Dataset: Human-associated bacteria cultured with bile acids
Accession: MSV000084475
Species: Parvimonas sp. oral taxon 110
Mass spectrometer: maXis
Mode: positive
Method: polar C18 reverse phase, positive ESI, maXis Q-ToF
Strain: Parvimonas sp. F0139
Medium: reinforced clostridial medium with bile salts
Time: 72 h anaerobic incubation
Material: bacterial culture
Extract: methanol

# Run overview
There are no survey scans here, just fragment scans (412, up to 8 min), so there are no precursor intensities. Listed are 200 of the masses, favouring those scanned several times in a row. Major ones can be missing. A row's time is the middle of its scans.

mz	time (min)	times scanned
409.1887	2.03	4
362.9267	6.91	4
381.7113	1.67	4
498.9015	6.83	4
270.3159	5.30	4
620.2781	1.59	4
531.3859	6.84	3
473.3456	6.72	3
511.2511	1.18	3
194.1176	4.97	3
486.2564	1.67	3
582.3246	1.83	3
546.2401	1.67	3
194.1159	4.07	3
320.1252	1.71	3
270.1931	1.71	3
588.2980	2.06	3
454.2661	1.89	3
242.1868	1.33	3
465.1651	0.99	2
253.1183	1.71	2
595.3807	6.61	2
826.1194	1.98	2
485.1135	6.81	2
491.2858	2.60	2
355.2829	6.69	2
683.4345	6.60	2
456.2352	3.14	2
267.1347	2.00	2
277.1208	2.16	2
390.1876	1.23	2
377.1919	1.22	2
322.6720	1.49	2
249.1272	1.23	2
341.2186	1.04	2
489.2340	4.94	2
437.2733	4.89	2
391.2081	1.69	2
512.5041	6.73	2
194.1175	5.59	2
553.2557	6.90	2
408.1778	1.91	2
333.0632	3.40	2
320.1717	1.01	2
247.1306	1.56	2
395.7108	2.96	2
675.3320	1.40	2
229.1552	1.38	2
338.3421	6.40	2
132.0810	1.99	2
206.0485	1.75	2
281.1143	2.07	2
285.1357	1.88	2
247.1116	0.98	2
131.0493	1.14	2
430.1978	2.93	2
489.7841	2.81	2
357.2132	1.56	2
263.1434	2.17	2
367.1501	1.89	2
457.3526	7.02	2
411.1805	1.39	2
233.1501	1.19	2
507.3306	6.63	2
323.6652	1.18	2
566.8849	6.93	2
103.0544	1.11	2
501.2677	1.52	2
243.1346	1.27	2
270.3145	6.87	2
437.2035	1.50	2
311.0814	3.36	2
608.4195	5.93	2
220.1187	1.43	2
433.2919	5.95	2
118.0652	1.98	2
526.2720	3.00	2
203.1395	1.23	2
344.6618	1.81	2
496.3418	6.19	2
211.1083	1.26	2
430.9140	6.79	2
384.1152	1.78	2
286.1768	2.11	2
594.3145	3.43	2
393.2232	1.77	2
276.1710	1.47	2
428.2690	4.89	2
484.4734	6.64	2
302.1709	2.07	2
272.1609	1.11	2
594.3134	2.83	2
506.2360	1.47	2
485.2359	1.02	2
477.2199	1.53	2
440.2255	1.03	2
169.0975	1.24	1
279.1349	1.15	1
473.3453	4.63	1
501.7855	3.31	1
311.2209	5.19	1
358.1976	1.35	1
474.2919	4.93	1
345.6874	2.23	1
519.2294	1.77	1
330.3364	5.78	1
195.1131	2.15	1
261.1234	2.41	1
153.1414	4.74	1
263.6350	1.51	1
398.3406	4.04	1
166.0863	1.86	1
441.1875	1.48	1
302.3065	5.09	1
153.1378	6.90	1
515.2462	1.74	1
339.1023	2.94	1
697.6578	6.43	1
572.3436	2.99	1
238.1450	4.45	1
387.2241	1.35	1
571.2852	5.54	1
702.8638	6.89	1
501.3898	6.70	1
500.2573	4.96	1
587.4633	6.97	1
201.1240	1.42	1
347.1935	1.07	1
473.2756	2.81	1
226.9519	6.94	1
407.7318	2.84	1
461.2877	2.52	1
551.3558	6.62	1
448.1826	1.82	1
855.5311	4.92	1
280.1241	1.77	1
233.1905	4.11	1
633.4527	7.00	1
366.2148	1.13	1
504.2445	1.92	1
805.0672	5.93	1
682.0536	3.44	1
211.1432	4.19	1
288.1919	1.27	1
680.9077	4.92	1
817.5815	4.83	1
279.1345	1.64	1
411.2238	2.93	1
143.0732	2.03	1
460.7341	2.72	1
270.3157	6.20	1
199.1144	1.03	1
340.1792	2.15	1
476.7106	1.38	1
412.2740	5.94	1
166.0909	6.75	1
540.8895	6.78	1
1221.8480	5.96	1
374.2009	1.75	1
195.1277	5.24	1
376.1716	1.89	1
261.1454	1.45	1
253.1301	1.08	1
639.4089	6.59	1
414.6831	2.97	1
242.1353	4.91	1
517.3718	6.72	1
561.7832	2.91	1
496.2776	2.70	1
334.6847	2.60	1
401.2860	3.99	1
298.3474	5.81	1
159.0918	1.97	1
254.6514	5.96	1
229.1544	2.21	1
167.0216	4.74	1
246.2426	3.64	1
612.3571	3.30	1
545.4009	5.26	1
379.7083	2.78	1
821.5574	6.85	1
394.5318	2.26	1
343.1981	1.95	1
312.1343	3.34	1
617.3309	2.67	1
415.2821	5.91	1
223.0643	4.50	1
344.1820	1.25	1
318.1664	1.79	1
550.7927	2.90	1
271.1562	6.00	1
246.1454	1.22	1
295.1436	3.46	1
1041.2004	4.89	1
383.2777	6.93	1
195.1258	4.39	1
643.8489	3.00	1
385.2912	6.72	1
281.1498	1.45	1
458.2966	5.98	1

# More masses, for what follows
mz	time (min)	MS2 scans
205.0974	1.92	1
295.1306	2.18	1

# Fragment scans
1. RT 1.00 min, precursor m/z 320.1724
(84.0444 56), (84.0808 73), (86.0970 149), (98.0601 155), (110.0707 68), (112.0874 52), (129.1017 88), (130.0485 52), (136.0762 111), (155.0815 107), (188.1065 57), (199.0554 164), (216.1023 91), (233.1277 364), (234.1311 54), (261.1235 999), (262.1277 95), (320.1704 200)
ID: [M+H]+ of C15H21N5O3; a weak lead is N=C(N)NCCCC1NC(=O)C(Cc2ccc(O)cc2)NC1=O or something close to it. Estimated probability 0.62.
Annotated peaks: m/z 320.1704 C15H22N5O3+ (precursor); m/z 261.1235 C14H17N2O3+ loss of CH5N3; m/z 233.1277 C13H17N2O2+ loss of C2H5N3O; m/z 216.1023 C13H14NO2+; m/z 188.1065 C12H14NO+; m/z 155.0815 C7H11N2O2+; m/z 136.0762 C8H10NO+; m/z 129.1017 C6H13N2O+; m/z 112.0874 C5H10N3+; m/z 110.0707 C5H8N3+; m/z 98.0601 C5H8NO+; m/z 86.0970 C5H12N+; m/z 84.0808 C5H10N+; m/z 84.0444 C4H6NO+

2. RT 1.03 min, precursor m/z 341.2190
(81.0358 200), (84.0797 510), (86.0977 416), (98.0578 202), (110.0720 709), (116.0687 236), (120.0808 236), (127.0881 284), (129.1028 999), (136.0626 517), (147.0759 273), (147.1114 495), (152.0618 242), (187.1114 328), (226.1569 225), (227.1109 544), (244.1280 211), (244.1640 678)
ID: [M+H]+ of C16H28N4O4; a weak lead is prolylprolyllysine, NCCCCC(NC(=O)C1CCCN1C(=O)C1CCCN1)C(=O)O or something close to it. This scan alone may not settle the call. Estimated probability 0.69.
Ranked candidates for C16H28N4O4 [M+H]+: prolylprolyllysine, NCCCCC(NC(=O)C1CCCN1C(=O)C1CCCN1)C(=O)O, p=32%; not listed, p=68%
Annotated peaks: m/z 244.1280 C10H18N3O4+ loss of C6H11N; m/z 187.1114 C13H15O+; m/z 152.0618 C12H8+•; m/z 147.0759 C5H11N2O3+; m/z 136.0626 C7H8N2O+•; m/z 129.1028 C6H13N2O+; m/z 120.0808 C8H10N+; m/z 110.0720 C5H8N3+

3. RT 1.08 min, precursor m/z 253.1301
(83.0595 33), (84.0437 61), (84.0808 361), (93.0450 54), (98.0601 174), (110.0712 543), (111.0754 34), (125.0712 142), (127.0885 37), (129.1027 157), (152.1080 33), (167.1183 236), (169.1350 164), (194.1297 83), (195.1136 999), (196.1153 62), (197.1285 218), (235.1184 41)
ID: [M+H]+ of C11H16N4O3; a weak lead is Pro-His, O=C(O)C(Cc1cnc[nH]1)NC(=O)C1CCCN1 or something close to it. This scan alone may not settle the call. Estimated probability 0.50.
Ranked candidates for C11H16N4O3 [M+H]+: Pro-His, O=C(O)C(Cc1cnc[nH]1)NC(=O)C1CCCN1, p=28%; Histidylproline, NC(Cc1c[nH]cn1)C(=O)N1CCCC1C(=O)O, p=5%; not listed, p=67%
Annotated peaks: m/z 235.1184 C11H15N4O2+ loss of H2O; m/z 197.1285 C10H17N2O2+ loss of CN2O; m/z 195.1136 C10H15N2O2+ loss of CH2N2O; m/z 194.1297 C10H16N3O+ loss of CHNO2; m/z 167.1183 C9H15N2O+ loss of C2H2N2O2; m/z 129.1027 C6H13N2O+; m/z 125.0712 C6H9N2O+; m/z 110.0712 C5H8N3+; m/z 98.0601 C5H8NO+; m/z 93.0450 C5H5N2+; m/z 84.0808 C5H10N+; m/z 84.0437 C4H6NO+

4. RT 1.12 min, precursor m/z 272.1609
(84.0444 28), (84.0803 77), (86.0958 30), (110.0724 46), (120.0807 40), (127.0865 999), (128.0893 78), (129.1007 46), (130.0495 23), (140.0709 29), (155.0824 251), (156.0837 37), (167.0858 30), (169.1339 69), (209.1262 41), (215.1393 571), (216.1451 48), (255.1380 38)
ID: [M+H]+ of C12H21N3O4; a weak lead is Gly-Pro-Val, CC(C)C(NC(=O)C1CCCN1C(=O)CN)C(=O)O or something close to it. Estimated probability 0.66.
Annotated peaks: m/z 215.1393 C10H19N2O3+ loss of C2H3NO; m/z 169.1339 C9H17N2O+; m/z 155.0824 C7H11N2O2+; m/z 127.0865 C6H11N2O+; m/z 84.0803 C5H10N+

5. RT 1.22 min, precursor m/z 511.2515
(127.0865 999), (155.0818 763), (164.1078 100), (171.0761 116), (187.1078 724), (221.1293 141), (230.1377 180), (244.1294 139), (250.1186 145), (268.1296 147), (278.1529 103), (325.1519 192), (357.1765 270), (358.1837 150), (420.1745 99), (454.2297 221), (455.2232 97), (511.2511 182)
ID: [M+H]+ of C22H34N6O8; a weak lead is CC(NC(=O)C1CCCN1C(=O)CNC(=O)C1CC(O)CN1C(=O)C1CCCN1C(=O)CN)C(=O)O or something close to it. Estimated probability 0.68.
Annotated peaks: m/z 511.2511 C22H35N6O8+ (precursor); m/z 455.2232 C19H31N6O7+ loss of C3H4O; m/z 454.2297 C20H32N5O7+ loss of C2H3NO; m/z 358.1837 C15H26N4O6+•; m/z 357.1765 C15H25N4O6+; m/z 278.1529 C19H20NO+; m/z 268.1296 C12H18N3O4+; m/z 250.1186 C12H16N3O3+; m/z 244.1294 C10H18N3O4+; m/z 230.1377 C11H20NO4+; m/z 221.1293 C12H17N2O2+; m/z 187.1078 C8H15N2O3+; m/z 171.0761 C7H11N2O3+; m/z 164.1078 C10H14NO+; m/z 155.0818 C7H11N2O2+; m/z 127.0865 C6H11N2O+

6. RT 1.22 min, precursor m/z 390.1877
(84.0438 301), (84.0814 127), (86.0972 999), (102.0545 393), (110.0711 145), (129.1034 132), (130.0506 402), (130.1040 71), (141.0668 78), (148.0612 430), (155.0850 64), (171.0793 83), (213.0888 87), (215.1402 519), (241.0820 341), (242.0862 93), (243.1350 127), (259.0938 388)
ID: [M+H]+ of C16H27N3O8; a weak lead is Leu-Glu-Glu, CC(C)CC(N)C(=O)NC(CCC(=O)O)C(=O)NC(CCC(=O)O)C(=O)O or something close to it. Estimated probability 0.52.
Ranked candidates for C16H27N3O8 [M+H]+: Leu-Glu-Glu, CC(C)CC(N)C(=O)NC(CCC(=O)O)C(=O)NC(CCC(=O)O)C(=O)O, p=40%; Ile-Glu-Glu, CCC(C)C(N)C(=O)NC(CCC(=O)O)C(=O)NC(CCC(=O)O)C(=O)O, p=6%; not listed, p=54%
Annotated peaks: m/z 259.0938 C10H15N2O6+; m/z 243.1350 C11H19N2O4+; m/z 241.0820 C10H13N2O5+; m/z 215.1402 C10H19N2O3+; m/z 155.0850 C12H11+; m/z 148.0612 C5H10NO4+; m/z 141.0668 C6H9N2O2+; m/z 130.0506 C5H8NO3+; m/z 110.0711 C5H8N3+; m/z 102.0545 C4H8NO2+; m/z 86.0972 C5H12N+; m/z 84.0814 C5H10N+; m/z 84.0438 C4H6NO+

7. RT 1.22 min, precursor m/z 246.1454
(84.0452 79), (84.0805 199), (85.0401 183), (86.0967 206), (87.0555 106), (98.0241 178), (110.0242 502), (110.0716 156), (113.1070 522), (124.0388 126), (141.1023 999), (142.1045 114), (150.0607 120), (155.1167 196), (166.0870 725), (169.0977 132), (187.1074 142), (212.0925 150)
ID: [M+H]+ of C10H19N3O4; a weak lead is Asn-Leu, CC(C)CC(NC(=O)C(N)CC(N)=O)C(=O)O or something close to it. Estimated probability 0.62. Class: Carboxylic acids and derivatives.
Annotated peaks: m/z 187.1074 C8H15N2O3+ loss of C2H5NO; m/z 169.0977 C8H13N2O2+ loss of C2H7NO2; m/z 166.0870 C9H12NO2+; m/z 141.1023 C7H13N2O+; m/z 124.0388 C6H6NO2+; m/z 113.1070 C6H13N2+; m/z 110.0716 C5H8N3+; m/z 110.0242 C5H4NO2+; m/z 98.0241 C4H4NO2+; m/z 87.0555 C3H7N2O+; m/z 86.0967 C5H12N+; m/z 85.0401 C3H5N2O+; m/z 84.0805 C5H10N+; m/z 84.0452 C4H6NO+

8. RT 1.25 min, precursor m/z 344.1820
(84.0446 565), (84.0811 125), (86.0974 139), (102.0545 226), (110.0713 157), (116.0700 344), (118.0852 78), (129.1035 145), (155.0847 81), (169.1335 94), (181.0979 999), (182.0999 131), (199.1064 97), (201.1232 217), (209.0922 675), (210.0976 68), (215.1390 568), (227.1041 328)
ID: [M+H]+ of C15H25N3O6; a weak lead is Glu-Pro-Val, CC(C)C(NC(=O)C1CCCN1C(=O)C(N)CCC(=O)O)C(=O)O or something close to it. Estimated probability 0.55.
Annotated peaks: m/z 227.1041 C13H13N3O+•; m/z 215.1390 C10H19N2O3+; m/z 209.0922 C10H13N2O3+; m/z 201.1232 C9H17N2O3+; m/z 181.0979 C9H13N2O2+; m/z 169.1335 C9H17N2O+; m/z 155.0847 C12H11+; m/z 118.0852 C5H12NO2+; m/z 116.0700 C5H10NO2+; m/z 110.0713 C5H8N3+; m/z 102.0545 C4H8NO2+; m/z 86.0974 C5H12N+; m/z 84.0811 C5H10N+; m/z 84.0446 C4H6NO+

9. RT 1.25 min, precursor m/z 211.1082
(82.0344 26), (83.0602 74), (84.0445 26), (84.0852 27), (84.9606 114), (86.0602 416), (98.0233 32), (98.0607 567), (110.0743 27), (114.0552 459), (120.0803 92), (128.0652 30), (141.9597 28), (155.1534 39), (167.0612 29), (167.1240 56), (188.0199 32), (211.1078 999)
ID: [M+H]+ of C10H14N2O3; a weak lead is Cyclic-Pro-hyp, O=C1C2CC(O)CN2C(=O)C2CCCN12 or something close to it. Estimated probability 0.61. Class: Carboxylic acids and derivatives.
Annotated peaks: m/z 211.1078 C10H15N2O3+ (precursor); m/z 120.0803 C8H10N+ loss of C2H5NO3; m/z 114.0552 C5H8NO2+ loss of C5H7NO; m/z 98.0607 C5H8NO+; m/z 98.0233 C4H4NO2+; m/z 86.0602 C4H8NO+; m/z 84.0445 C4H6NO+; m/z 83.0602 C4H7N2+

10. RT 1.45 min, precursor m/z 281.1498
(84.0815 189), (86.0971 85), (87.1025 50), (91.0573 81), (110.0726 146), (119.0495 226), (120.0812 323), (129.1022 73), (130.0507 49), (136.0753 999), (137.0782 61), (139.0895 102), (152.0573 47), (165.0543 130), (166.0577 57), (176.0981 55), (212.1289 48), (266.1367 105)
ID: [M+H]+ of C14H20N2O4; a weak lead is Tyrosyl-Valine, CC(C)C(NC(=O)C(N)Cc1ccc(O)cc1)C(=O)O or something close to it. Estimated probability 0.56. Class: Carboxylic acids and derivatives.
Annotated peaks: m/z 212.1289 C11H18NO3+ loss of C3H3NO; m/z 165.0543 C9H9O3+; m/z 136.0753 C8H10NO+; m/z 130.0507 C5H8NO3+; m/z 129.1022 C6H13N2O+; m/z 120.0812 C8H10N+; m/z 119.0495 C8H7O+; m/z 86.0971 C5H12N+; m/z 84.0815 C5H10N+

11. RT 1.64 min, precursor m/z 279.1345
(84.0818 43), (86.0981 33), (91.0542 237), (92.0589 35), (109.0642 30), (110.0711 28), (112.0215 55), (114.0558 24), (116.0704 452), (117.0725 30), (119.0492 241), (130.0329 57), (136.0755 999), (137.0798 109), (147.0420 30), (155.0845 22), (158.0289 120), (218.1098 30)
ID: Tentative: tyrosyl-proline (C14H18N2O4, [M+H]+), NC(Cc1ccc(O)cc1)C(=O)N1CCCC1C(=O)O, or a close isomer.
Annotated peaks: m/z 136.0755 C8H10NO+; m/z 119.0492 C8H7O+; m/z 116.0704 C5H10NO2+; m/z 114.0558 C5H8NO2+; m/z 91.0542 C7H7+

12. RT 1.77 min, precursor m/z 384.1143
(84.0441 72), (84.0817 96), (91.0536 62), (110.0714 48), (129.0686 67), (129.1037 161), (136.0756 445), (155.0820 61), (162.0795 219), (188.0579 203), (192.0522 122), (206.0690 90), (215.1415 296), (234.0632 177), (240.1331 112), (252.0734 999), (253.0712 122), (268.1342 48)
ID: Likely S-N6-succinyladenosine, O=C(O)CC(Nc1ncnc2c1ncn2C1OC(CO)C(O)C1O)C(=O)O (C14H17N5O8, [M+H]+). Estimated probability 0.78. Class: Purine nucleosides.
Ranked candidates for C14H17N5O8 [M+H]+: S-N6-succinyladenosine, O=C(O)CC(Nc1ncnc2c1ncn2C1OC(CO)C(O)C1O)C(=O)O, p=78%; not listed, p=22%
Annotated peaks: m/z 252.0734 C9H10N5O4+ (*n1cnc2c(NC(CC(=O)O)C(=O)O)ncnc21); m/z 240.1331 C11H18N3O3+; m/z 192.0522 C7H6N5O2+; m/z 188.0579 C10H8N2O2+•; m/z 162.0795 C9H10N2O+•; m/z 155.0820 C7H11N2O2+; m/z 136.0756 C8H10NO+; m/z 110.0714 C5H8N3+; m/z 91.0536 C7H7+; m/z 84.0817 C5H10N+; m/z 84.0441 C4H6NO+

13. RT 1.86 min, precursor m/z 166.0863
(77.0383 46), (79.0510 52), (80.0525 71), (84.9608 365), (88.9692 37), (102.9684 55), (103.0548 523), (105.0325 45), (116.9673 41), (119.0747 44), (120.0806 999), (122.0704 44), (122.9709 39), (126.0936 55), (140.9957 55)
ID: Likely Phenylalanine, NC(Cc1ccccc1)C(=O)O (C9H11NO2, [M+H]+). Estimated probability 0.86.
Ranked candidates for C9H11NO2 [M+H]+: Phenylalanine, NC(Cc1ccccc1)C(=O)O, p=86%; not listed, p=14%
Annotated peaks: m/z 120.0806 C8H10N+ phenylalanine immonium; m/z 105.0325 C7H5O+ loss of C2H7NO; m/z 103.0548 C8H7+ loss of CH5NO2; m/z 77.0383 C6H5+ phenyl

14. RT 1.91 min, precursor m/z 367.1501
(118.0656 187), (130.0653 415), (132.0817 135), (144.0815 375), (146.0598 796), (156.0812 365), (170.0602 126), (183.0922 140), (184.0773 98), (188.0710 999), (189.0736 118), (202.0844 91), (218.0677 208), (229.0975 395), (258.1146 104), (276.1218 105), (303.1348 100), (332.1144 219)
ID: C17H22N2O7, [M+H]+: 1-beta-D-Glucopyranosyl-L-tryptophan or an isomer (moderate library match). NC(Cc1cn(C2OC(CO)C(O)C(O)C2O)c2ccccc12)C(=O)O.
Annotated peaks: m/z 332.1144 C17H18NO6+ loss of H2O + NH3; m/z 303.1348 C16H19N2O4+ loss of CH2O2 + H2O; m/z 276.1218 C15H18NO4+ loss of C2H5NO3; m/z 229.0975 C13H13N2O2+; m/z 218.0677 C11H10N2O3+•; m/z 188.0710 C11H10NO2+; m/z 183.0922 C12H11N2+; m/z 170.0602 C11H8NO+; m/z 156.0812 C11H10N+; m/z 146.0598 C9H8NO+; m/z 144.0815 C10H10N+; m/z 132.0817 C9H10N+; m/z 130.0653 C9H8N+; m/z 118.0656 C8H8N+

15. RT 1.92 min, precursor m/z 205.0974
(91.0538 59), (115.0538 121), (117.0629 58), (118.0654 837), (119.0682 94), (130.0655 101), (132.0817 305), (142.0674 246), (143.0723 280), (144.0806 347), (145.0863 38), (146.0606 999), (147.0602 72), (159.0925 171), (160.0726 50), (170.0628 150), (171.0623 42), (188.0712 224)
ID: C11H12N2O2, seen as [M+H]+. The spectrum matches Tryptophan, NC(Cc1c[nH]c2ccccc12)C(=O)O (MSI level 2). Compound class: Organoheterocyclic compounds > Indoles and derivatives.
Annotated peaks: m/z 188.0712 C11H10NO2+ loss of NH3; m/z 159.0925 C10H11N2+ tryptophan immonium; m/z 146.0606 C9H8NO+ loss of C2H5NO; m/z 144.0806 C10H10N+ loss of CH3NO2; m/z 143.0723 C10H9N+•; m/z 132.0817 C9H10N+ (*Cc1c[nH]c2ccccc12); m/z 130.0655 C9H8N+ indolylmethyl (quinolinium); m/z 118.0654 C8H8N+ (*c1c[nH]c2ccccc12); m/z 115.0538 C9H7+ loss of C2H6N2O2; m/z 91.0538 C7H7+

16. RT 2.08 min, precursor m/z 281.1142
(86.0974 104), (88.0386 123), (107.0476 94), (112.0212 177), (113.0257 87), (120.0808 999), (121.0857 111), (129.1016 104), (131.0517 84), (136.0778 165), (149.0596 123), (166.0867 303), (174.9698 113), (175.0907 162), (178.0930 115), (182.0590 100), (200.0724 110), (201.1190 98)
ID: [M+H]+ of C13H16N2O5; a weak lead is Asp-Phe, NC(CC(=O)O)C(=O)NC(Cc1ccccc1)C(=O)O or something close to it. Estimated probability 0.56. Class: Carboxylic acids and derivatives.
Annotated peaks: m/z 182.0590 C12H8NO+; m/z 166.0867 C9H12NO2+; m/z 149.0596 C9H9O2+; m/z 129.1016 C6H13N2O+; m/z 120.0808 C8H10N+; m/z 88.0386 C3H6NO2+

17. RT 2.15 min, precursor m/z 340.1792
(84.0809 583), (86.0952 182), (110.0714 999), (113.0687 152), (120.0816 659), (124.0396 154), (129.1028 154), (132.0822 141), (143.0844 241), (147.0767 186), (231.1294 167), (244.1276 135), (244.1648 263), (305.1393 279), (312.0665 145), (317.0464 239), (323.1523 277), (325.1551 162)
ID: [M+H]+ of C18H21N5O2; probably Alogliptin, Cn1c(=O)cc(N2CCCC(N)C2)n(Cc2ccccc2C#N)c1=O or a near isomer. This scan alone may not settle the call. Estimated probability 0.75.
Ranked candidates for C18H21N5O2 [M+H]+: Alogliptin, Cn1c(=O)cc(N2CCCC(N)C2)n(Cc2ccccc2C#N)c1=O, p=40%; not listed, p=60%
Annotated peaks: m/z 325.1551 C17H19N5O2+•; m/z 305.1393 C18H17N4O+ loss of H2O + NH3; m/z 129.1028 C6H13N2O+; m/z 124.0396 C6H6NO2+; m/z 120.0816 C8H10N+; m/z 110.0714 C5H8N3+; m/z 84.0809 C5H10N+

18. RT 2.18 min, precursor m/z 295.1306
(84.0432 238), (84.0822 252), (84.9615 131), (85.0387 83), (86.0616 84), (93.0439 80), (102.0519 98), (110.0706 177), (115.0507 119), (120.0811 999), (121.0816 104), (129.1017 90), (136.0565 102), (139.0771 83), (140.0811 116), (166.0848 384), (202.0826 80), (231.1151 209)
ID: Tentatively Glutamylphenylalanine, NC(CCC(=O)NC(Cc1ccccc1)C(=O)O)C(=O)O (C14H18N2O5, [M+H]+).

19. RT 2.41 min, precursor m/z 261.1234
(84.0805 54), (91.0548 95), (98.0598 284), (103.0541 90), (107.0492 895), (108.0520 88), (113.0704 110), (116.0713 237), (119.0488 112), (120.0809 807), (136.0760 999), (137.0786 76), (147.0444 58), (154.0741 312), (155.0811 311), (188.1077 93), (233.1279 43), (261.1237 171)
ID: [M+H]+ of C14H16N2O3. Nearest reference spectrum cyclo(tyrosyl-prolyl), O=C1NC(Cc2ccc(O)cc2)C(=O)N2CCCC12; the fit is partial, so an isomer is as likely. Compound class: Carboxylic acids and derivatives.
Annotated peaks: m/z 261.1237 C14H17N2O3+ (precursor); m/z 233.1279 C13H17N2O2+ loss of CO; m/z 188.1077 C12H14NO+ loss of C2H3NO2; m/z 155.0811 C7H11N2O2+; m/z 154.0741 C7H10N2O2+•; m/z 147.0444 C9H7O2+; m/z 136.0760 C8H10NO+; m/z 119.0488 C8H7O+; m/z 113.0704 C5H9N2O+; m/z 107.0492 C7H7O+; m/z 98.0598 C5H8NO+; m/z 91.0548 C7H7+

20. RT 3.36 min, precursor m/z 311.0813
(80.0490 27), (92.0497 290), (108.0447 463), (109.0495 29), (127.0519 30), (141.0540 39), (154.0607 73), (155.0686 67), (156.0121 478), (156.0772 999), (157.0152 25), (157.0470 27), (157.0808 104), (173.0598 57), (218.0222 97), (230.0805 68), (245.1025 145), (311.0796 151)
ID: Likely Sulfadimethoxine, COc1cc(NS(=O)(=O)c2ccc(N)cc2)nc(OC)n1 (C12H14N4O4S, [M+H]+). Estimated probability 0.79. Class: Benzene and substituted derivatives.
Ranked candidates for C12H14N4O4S [M+H]+: Sulfadimethoxine, COc1cc(NS(=O)(=O)c2ccc(N)cc2)nc(OC)n1, p=79%; sulphamoprine, COc1cc(OC)nc(NS(=O)(=O)c2ccc(N)cc2)n1, p=9%; Sulfadoxine, COc1ncnc(NS(=O)(=O)c2ccc(N)cc2)c1OC, p=5%; not listed, p=7%
Annotated peaks: m/z 311.0796 C12H15N4O4S+ (precursor); m/z 245.1025 C12H13N4O2+ loss of H2O2S; m/z 218.0222 C6H8N3O4S+ (*S(=O)(=O)Nc1cc(OC)nc(OC)n1); m/z 156.0772 C6H10N3O2+ (*Nc1cc(OC)nc(OC)n1); m/z 156.0121 C6H6NO2S+ (*S(=O)(=O)c1ccc(N)cc1); m/z 154.0607 C6H8N3O2+ (*Nc1cc(OC)nc(OC)n1); m/z 108.0447 C6H6NO+; m/z 92.0497 C6H6N+ (*c1ccc(N)cc1)

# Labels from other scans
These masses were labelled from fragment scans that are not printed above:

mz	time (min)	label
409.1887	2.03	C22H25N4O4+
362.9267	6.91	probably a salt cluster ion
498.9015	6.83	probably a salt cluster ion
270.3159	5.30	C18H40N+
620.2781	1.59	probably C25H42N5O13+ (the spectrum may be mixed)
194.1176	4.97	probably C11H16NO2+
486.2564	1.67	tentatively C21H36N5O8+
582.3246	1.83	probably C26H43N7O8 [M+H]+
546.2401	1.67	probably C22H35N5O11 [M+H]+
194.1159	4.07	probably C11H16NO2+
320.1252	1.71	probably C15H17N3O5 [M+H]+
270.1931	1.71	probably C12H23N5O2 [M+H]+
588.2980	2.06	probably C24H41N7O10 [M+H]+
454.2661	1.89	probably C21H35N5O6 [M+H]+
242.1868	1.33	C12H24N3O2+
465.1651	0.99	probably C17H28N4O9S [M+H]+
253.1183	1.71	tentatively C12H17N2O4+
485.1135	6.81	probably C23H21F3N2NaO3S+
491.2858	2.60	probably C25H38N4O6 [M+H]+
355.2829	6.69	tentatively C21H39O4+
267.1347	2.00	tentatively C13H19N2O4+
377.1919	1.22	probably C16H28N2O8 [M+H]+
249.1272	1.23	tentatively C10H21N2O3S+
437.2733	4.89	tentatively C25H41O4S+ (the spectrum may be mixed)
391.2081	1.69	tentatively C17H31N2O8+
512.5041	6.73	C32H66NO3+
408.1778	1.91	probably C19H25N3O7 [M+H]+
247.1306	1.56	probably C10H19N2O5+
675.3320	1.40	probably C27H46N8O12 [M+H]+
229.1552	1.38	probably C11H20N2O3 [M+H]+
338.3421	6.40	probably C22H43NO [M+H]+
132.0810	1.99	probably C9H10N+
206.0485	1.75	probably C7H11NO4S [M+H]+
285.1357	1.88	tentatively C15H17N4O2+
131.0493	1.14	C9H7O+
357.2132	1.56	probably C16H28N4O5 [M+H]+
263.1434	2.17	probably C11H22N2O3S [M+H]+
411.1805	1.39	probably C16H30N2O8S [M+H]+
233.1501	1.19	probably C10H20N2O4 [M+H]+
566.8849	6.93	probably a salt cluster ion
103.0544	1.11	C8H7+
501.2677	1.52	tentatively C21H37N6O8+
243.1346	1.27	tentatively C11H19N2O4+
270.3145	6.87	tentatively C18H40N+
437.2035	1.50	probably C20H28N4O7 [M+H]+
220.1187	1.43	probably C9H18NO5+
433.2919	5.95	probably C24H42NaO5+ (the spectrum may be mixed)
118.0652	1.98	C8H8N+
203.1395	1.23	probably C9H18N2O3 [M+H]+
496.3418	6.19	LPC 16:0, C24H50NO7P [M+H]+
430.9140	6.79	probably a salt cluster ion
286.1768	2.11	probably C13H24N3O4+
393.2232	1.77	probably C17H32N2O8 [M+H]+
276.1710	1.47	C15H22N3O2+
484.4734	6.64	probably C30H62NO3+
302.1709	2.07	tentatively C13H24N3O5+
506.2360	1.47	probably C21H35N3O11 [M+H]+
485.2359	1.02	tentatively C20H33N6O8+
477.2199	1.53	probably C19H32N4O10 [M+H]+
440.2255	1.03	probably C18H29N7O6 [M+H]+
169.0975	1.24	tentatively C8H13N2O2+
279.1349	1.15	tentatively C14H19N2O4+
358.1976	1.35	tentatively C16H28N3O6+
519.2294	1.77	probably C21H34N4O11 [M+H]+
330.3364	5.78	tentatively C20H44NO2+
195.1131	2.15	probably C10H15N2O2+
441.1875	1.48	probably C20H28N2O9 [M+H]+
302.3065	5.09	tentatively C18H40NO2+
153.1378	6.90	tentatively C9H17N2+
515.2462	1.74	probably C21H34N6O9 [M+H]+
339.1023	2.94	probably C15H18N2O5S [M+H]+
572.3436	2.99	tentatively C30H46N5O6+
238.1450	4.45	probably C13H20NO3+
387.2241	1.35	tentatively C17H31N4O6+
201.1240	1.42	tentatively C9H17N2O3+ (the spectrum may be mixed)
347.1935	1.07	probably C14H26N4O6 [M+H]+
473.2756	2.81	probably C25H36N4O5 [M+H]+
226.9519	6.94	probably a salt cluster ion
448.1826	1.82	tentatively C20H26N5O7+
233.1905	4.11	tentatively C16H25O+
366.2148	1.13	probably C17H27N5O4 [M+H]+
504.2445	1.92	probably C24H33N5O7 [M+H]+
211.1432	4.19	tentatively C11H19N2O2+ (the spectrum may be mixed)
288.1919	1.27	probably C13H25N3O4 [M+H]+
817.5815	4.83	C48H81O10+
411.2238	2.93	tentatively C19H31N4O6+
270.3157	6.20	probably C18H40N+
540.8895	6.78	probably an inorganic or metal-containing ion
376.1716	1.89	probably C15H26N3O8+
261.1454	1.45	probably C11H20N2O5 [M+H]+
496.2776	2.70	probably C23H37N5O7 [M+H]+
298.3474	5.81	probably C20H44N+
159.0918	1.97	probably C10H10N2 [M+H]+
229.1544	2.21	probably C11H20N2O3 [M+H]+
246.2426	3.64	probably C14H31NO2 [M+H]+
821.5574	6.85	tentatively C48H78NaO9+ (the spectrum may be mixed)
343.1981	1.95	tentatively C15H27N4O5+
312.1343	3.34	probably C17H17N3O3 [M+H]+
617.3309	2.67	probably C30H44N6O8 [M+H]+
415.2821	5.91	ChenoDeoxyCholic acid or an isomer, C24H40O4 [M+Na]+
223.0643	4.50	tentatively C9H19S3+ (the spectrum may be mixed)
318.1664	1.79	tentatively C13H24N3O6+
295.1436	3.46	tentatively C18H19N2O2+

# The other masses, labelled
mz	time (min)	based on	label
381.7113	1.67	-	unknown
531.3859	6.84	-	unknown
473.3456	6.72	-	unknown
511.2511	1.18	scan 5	tentatively CC(NC(=O)C1CCCN1C(=O)CNC(=O)C1CC(O)CN1C(=O)C1CCCN1C(=O)CN)C(=O)O or an isomer, C22H34N6O8 [M+H]+
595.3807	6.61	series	probably a PEG-type polymer or detergent, in a series 44.026 Da apart in neutral mass
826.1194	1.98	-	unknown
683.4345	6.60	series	probably a PEG-type polymer or detergent, in a series 44.026 Da apart in neutral mass
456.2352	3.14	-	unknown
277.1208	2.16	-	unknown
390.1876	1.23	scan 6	tentatively Leu-Glu-Glu or an isomer, C16H27N3O8 [M+H]+
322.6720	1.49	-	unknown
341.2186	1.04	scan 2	tentatively prolylprolyllysine or an isomer, C16H28N4O4 [M+H]+
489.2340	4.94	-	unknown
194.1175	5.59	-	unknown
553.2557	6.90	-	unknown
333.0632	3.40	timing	probably [M+Na]+ of the molecule that gives 311.0814 (likely Sulfadimethoxine), often an added standard
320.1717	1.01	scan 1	tentatively N=C(N)NCCCC1NC(=O)C(Cc2ccc(O)cc2)NC1=O or an isomer, C15H21N5O3 [M+H]+
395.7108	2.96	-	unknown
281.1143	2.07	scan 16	tentatively Asp-Phe or an isomer, C13H16N2O5 [M+H]+
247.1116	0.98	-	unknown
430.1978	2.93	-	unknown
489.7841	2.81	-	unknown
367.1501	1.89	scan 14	tentatively 1-beta-D-Glucopyranosyl-L-tryptophan or an isomer, C17H22N2O7 [M+H]+
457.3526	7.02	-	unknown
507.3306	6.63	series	probably a PEG-type polymer or detergent, in a series 44.026 Da apart in neutral mass
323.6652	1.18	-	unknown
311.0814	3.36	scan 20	likely Sulfadimethoxine, C12H14N4O4S [M+H]+, often an added standard
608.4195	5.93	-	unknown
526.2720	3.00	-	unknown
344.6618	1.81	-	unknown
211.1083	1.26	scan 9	tentatively Cyclic-Pro-hyp or an isomer, C10H14N2O3 [M+H]+
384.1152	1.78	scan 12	likely S-N6-succinyladenosine, C14H17N5O8 [M+H]+
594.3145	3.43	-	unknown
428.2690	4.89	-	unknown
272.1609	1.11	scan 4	tentatively Gly-Pro-Val or an isomer, C12H21N3O4 [M+H]+
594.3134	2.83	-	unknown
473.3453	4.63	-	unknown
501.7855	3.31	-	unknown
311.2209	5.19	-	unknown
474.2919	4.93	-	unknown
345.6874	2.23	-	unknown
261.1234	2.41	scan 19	tentatively cyclo(tyrosyl-prolyl) or an isomer, C14H16N2O3 [M+H]+
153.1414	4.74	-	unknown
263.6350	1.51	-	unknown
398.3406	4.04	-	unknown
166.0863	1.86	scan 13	likely Phenylalanine, C9H11NO2 [M+H]+
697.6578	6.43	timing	probably [2M+Na]+ of the molecule that gives 338.3421 (C22H43NO)
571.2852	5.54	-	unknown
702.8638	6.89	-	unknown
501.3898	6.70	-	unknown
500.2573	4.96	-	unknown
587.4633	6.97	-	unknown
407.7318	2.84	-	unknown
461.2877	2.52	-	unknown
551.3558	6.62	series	probably a PEG-type polymer or detergent, in a series 44.026 Da apart in neutral mass
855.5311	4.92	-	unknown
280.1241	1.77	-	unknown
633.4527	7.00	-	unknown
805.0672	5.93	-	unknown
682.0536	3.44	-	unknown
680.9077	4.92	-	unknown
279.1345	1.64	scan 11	tentatively tyrosyl-proline or an isomer, C14H18N2O4 [M+H]+
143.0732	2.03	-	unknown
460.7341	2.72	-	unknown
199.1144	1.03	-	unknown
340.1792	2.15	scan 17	likely Alogliptin or an isomer, C18H21N5O2 [M+H]+
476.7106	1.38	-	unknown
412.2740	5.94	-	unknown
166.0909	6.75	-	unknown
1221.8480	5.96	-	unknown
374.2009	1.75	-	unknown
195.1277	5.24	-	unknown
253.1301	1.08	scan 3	tentatively Pro-His or an isomer, C11H16N4O3 [M+H]+
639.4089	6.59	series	probably a PEG-type polymer or detergent, in a series 44.026 Da apart in neutral mass
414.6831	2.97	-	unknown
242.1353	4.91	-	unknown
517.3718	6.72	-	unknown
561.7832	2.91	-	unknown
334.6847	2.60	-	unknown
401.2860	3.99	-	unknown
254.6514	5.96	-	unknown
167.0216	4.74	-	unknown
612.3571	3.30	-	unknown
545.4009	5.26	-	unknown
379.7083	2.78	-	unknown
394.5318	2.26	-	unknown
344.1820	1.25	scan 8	tentatively Glu-Pro-Val or an isomer, C15H25N3O6 [M+H]+
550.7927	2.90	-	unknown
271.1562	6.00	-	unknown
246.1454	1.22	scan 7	tentatively Asn-Leu or an isomer, C10H19N3O4 [M+H]+
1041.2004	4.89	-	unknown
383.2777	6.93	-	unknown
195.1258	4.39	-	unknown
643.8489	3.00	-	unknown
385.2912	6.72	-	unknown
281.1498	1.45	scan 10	tentatively Tyrosyl-Valine or an isomer, C14H20N2O4 [M+H]+
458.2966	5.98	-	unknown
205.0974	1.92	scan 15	putatively Tryptophan, C11H12N2O2 [M+H]+
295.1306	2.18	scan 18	tentatively Glutamylphenylalanine, C14H18N2O5 [M+H]+

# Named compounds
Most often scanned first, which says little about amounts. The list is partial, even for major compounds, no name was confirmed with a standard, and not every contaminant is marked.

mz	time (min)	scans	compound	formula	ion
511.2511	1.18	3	tentatively CC(NC(=O)C1CCCN1C(=O)CNC(=O)C1CC(O)CN1C(=O)C1CCCN1C(=O)CN)C(=O)O or an isomer	C22H34N6O8	[M+H]+
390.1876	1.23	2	tentatively Leu-Glu-Glu or an isomer	C16H27N3O8	[M+H]+
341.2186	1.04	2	tentatively prolylprolyllysine or an isomer	C16H28N4O4	[M+H]+
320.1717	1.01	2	tentatively N=C(N)NCCCC1NC(=O)C(Cc2ccc(O)cc2)NC1=O or an isomer	C15H21N5O3	[M+H]+
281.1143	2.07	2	tentatively Asp-Phe or an isomer	C13H16N2O5	[M+H]+
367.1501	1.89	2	tentatively 1-beta-D-Glucopyranosyl-L-tryptophan or an isomer	C17H22N2O7	[M+H]+
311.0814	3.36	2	likely Sulfadimethoxine, often an added standard	C12H14N4O4S	[M+H]+
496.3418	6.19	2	LPC 16:0	C24H50NO7P	[M+H]+
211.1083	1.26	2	tentatively Cyclic-Pro-hyp or an isomer	C10H14N2O3	[M+H]+
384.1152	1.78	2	likely S-N6-succinyladenosine	C14H17N5O8	[M+H]+
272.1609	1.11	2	tentatively Gly-Pro-Val or an isomer	C12H21N3O4	[M+H]+
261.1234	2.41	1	tentatively cyclo(tyrosyl-prolyl) or an isomer	C14H16N2O3	[M+H]+
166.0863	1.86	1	likely Phenylalanine	C9H11NO2	[M+H]+
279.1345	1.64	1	tentatively tyrosyl-proline or an isomer	C14H18N2O4	[M+H]+
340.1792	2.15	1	likely Alogliptin or an isomer	C18H21N5O2	[M+H]+
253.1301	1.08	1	tentatively Pro-His or an isomer	C11H16N4O3	[M+H]+
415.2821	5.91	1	ChenoDeoxyCholic acid or an isomer	C24H40O4	[M+Na]+
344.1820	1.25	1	tentatively Glu-Pro-Val or an isomer	C15H25N3O6	[M+H]+
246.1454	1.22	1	tentatively Asn-Leu or an isomer	C10H19N3O4	[M+H]+
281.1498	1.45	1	tentatively Tyrosyl-Valine or an isomer	C14H20N2O4	[M+H]+
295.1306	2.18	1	tentatively Glutamylphenylalanine	C14H18N2O5	[M+H]+
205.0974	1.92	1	putatively Tryptophan	C11H12N2O2	[M+H]+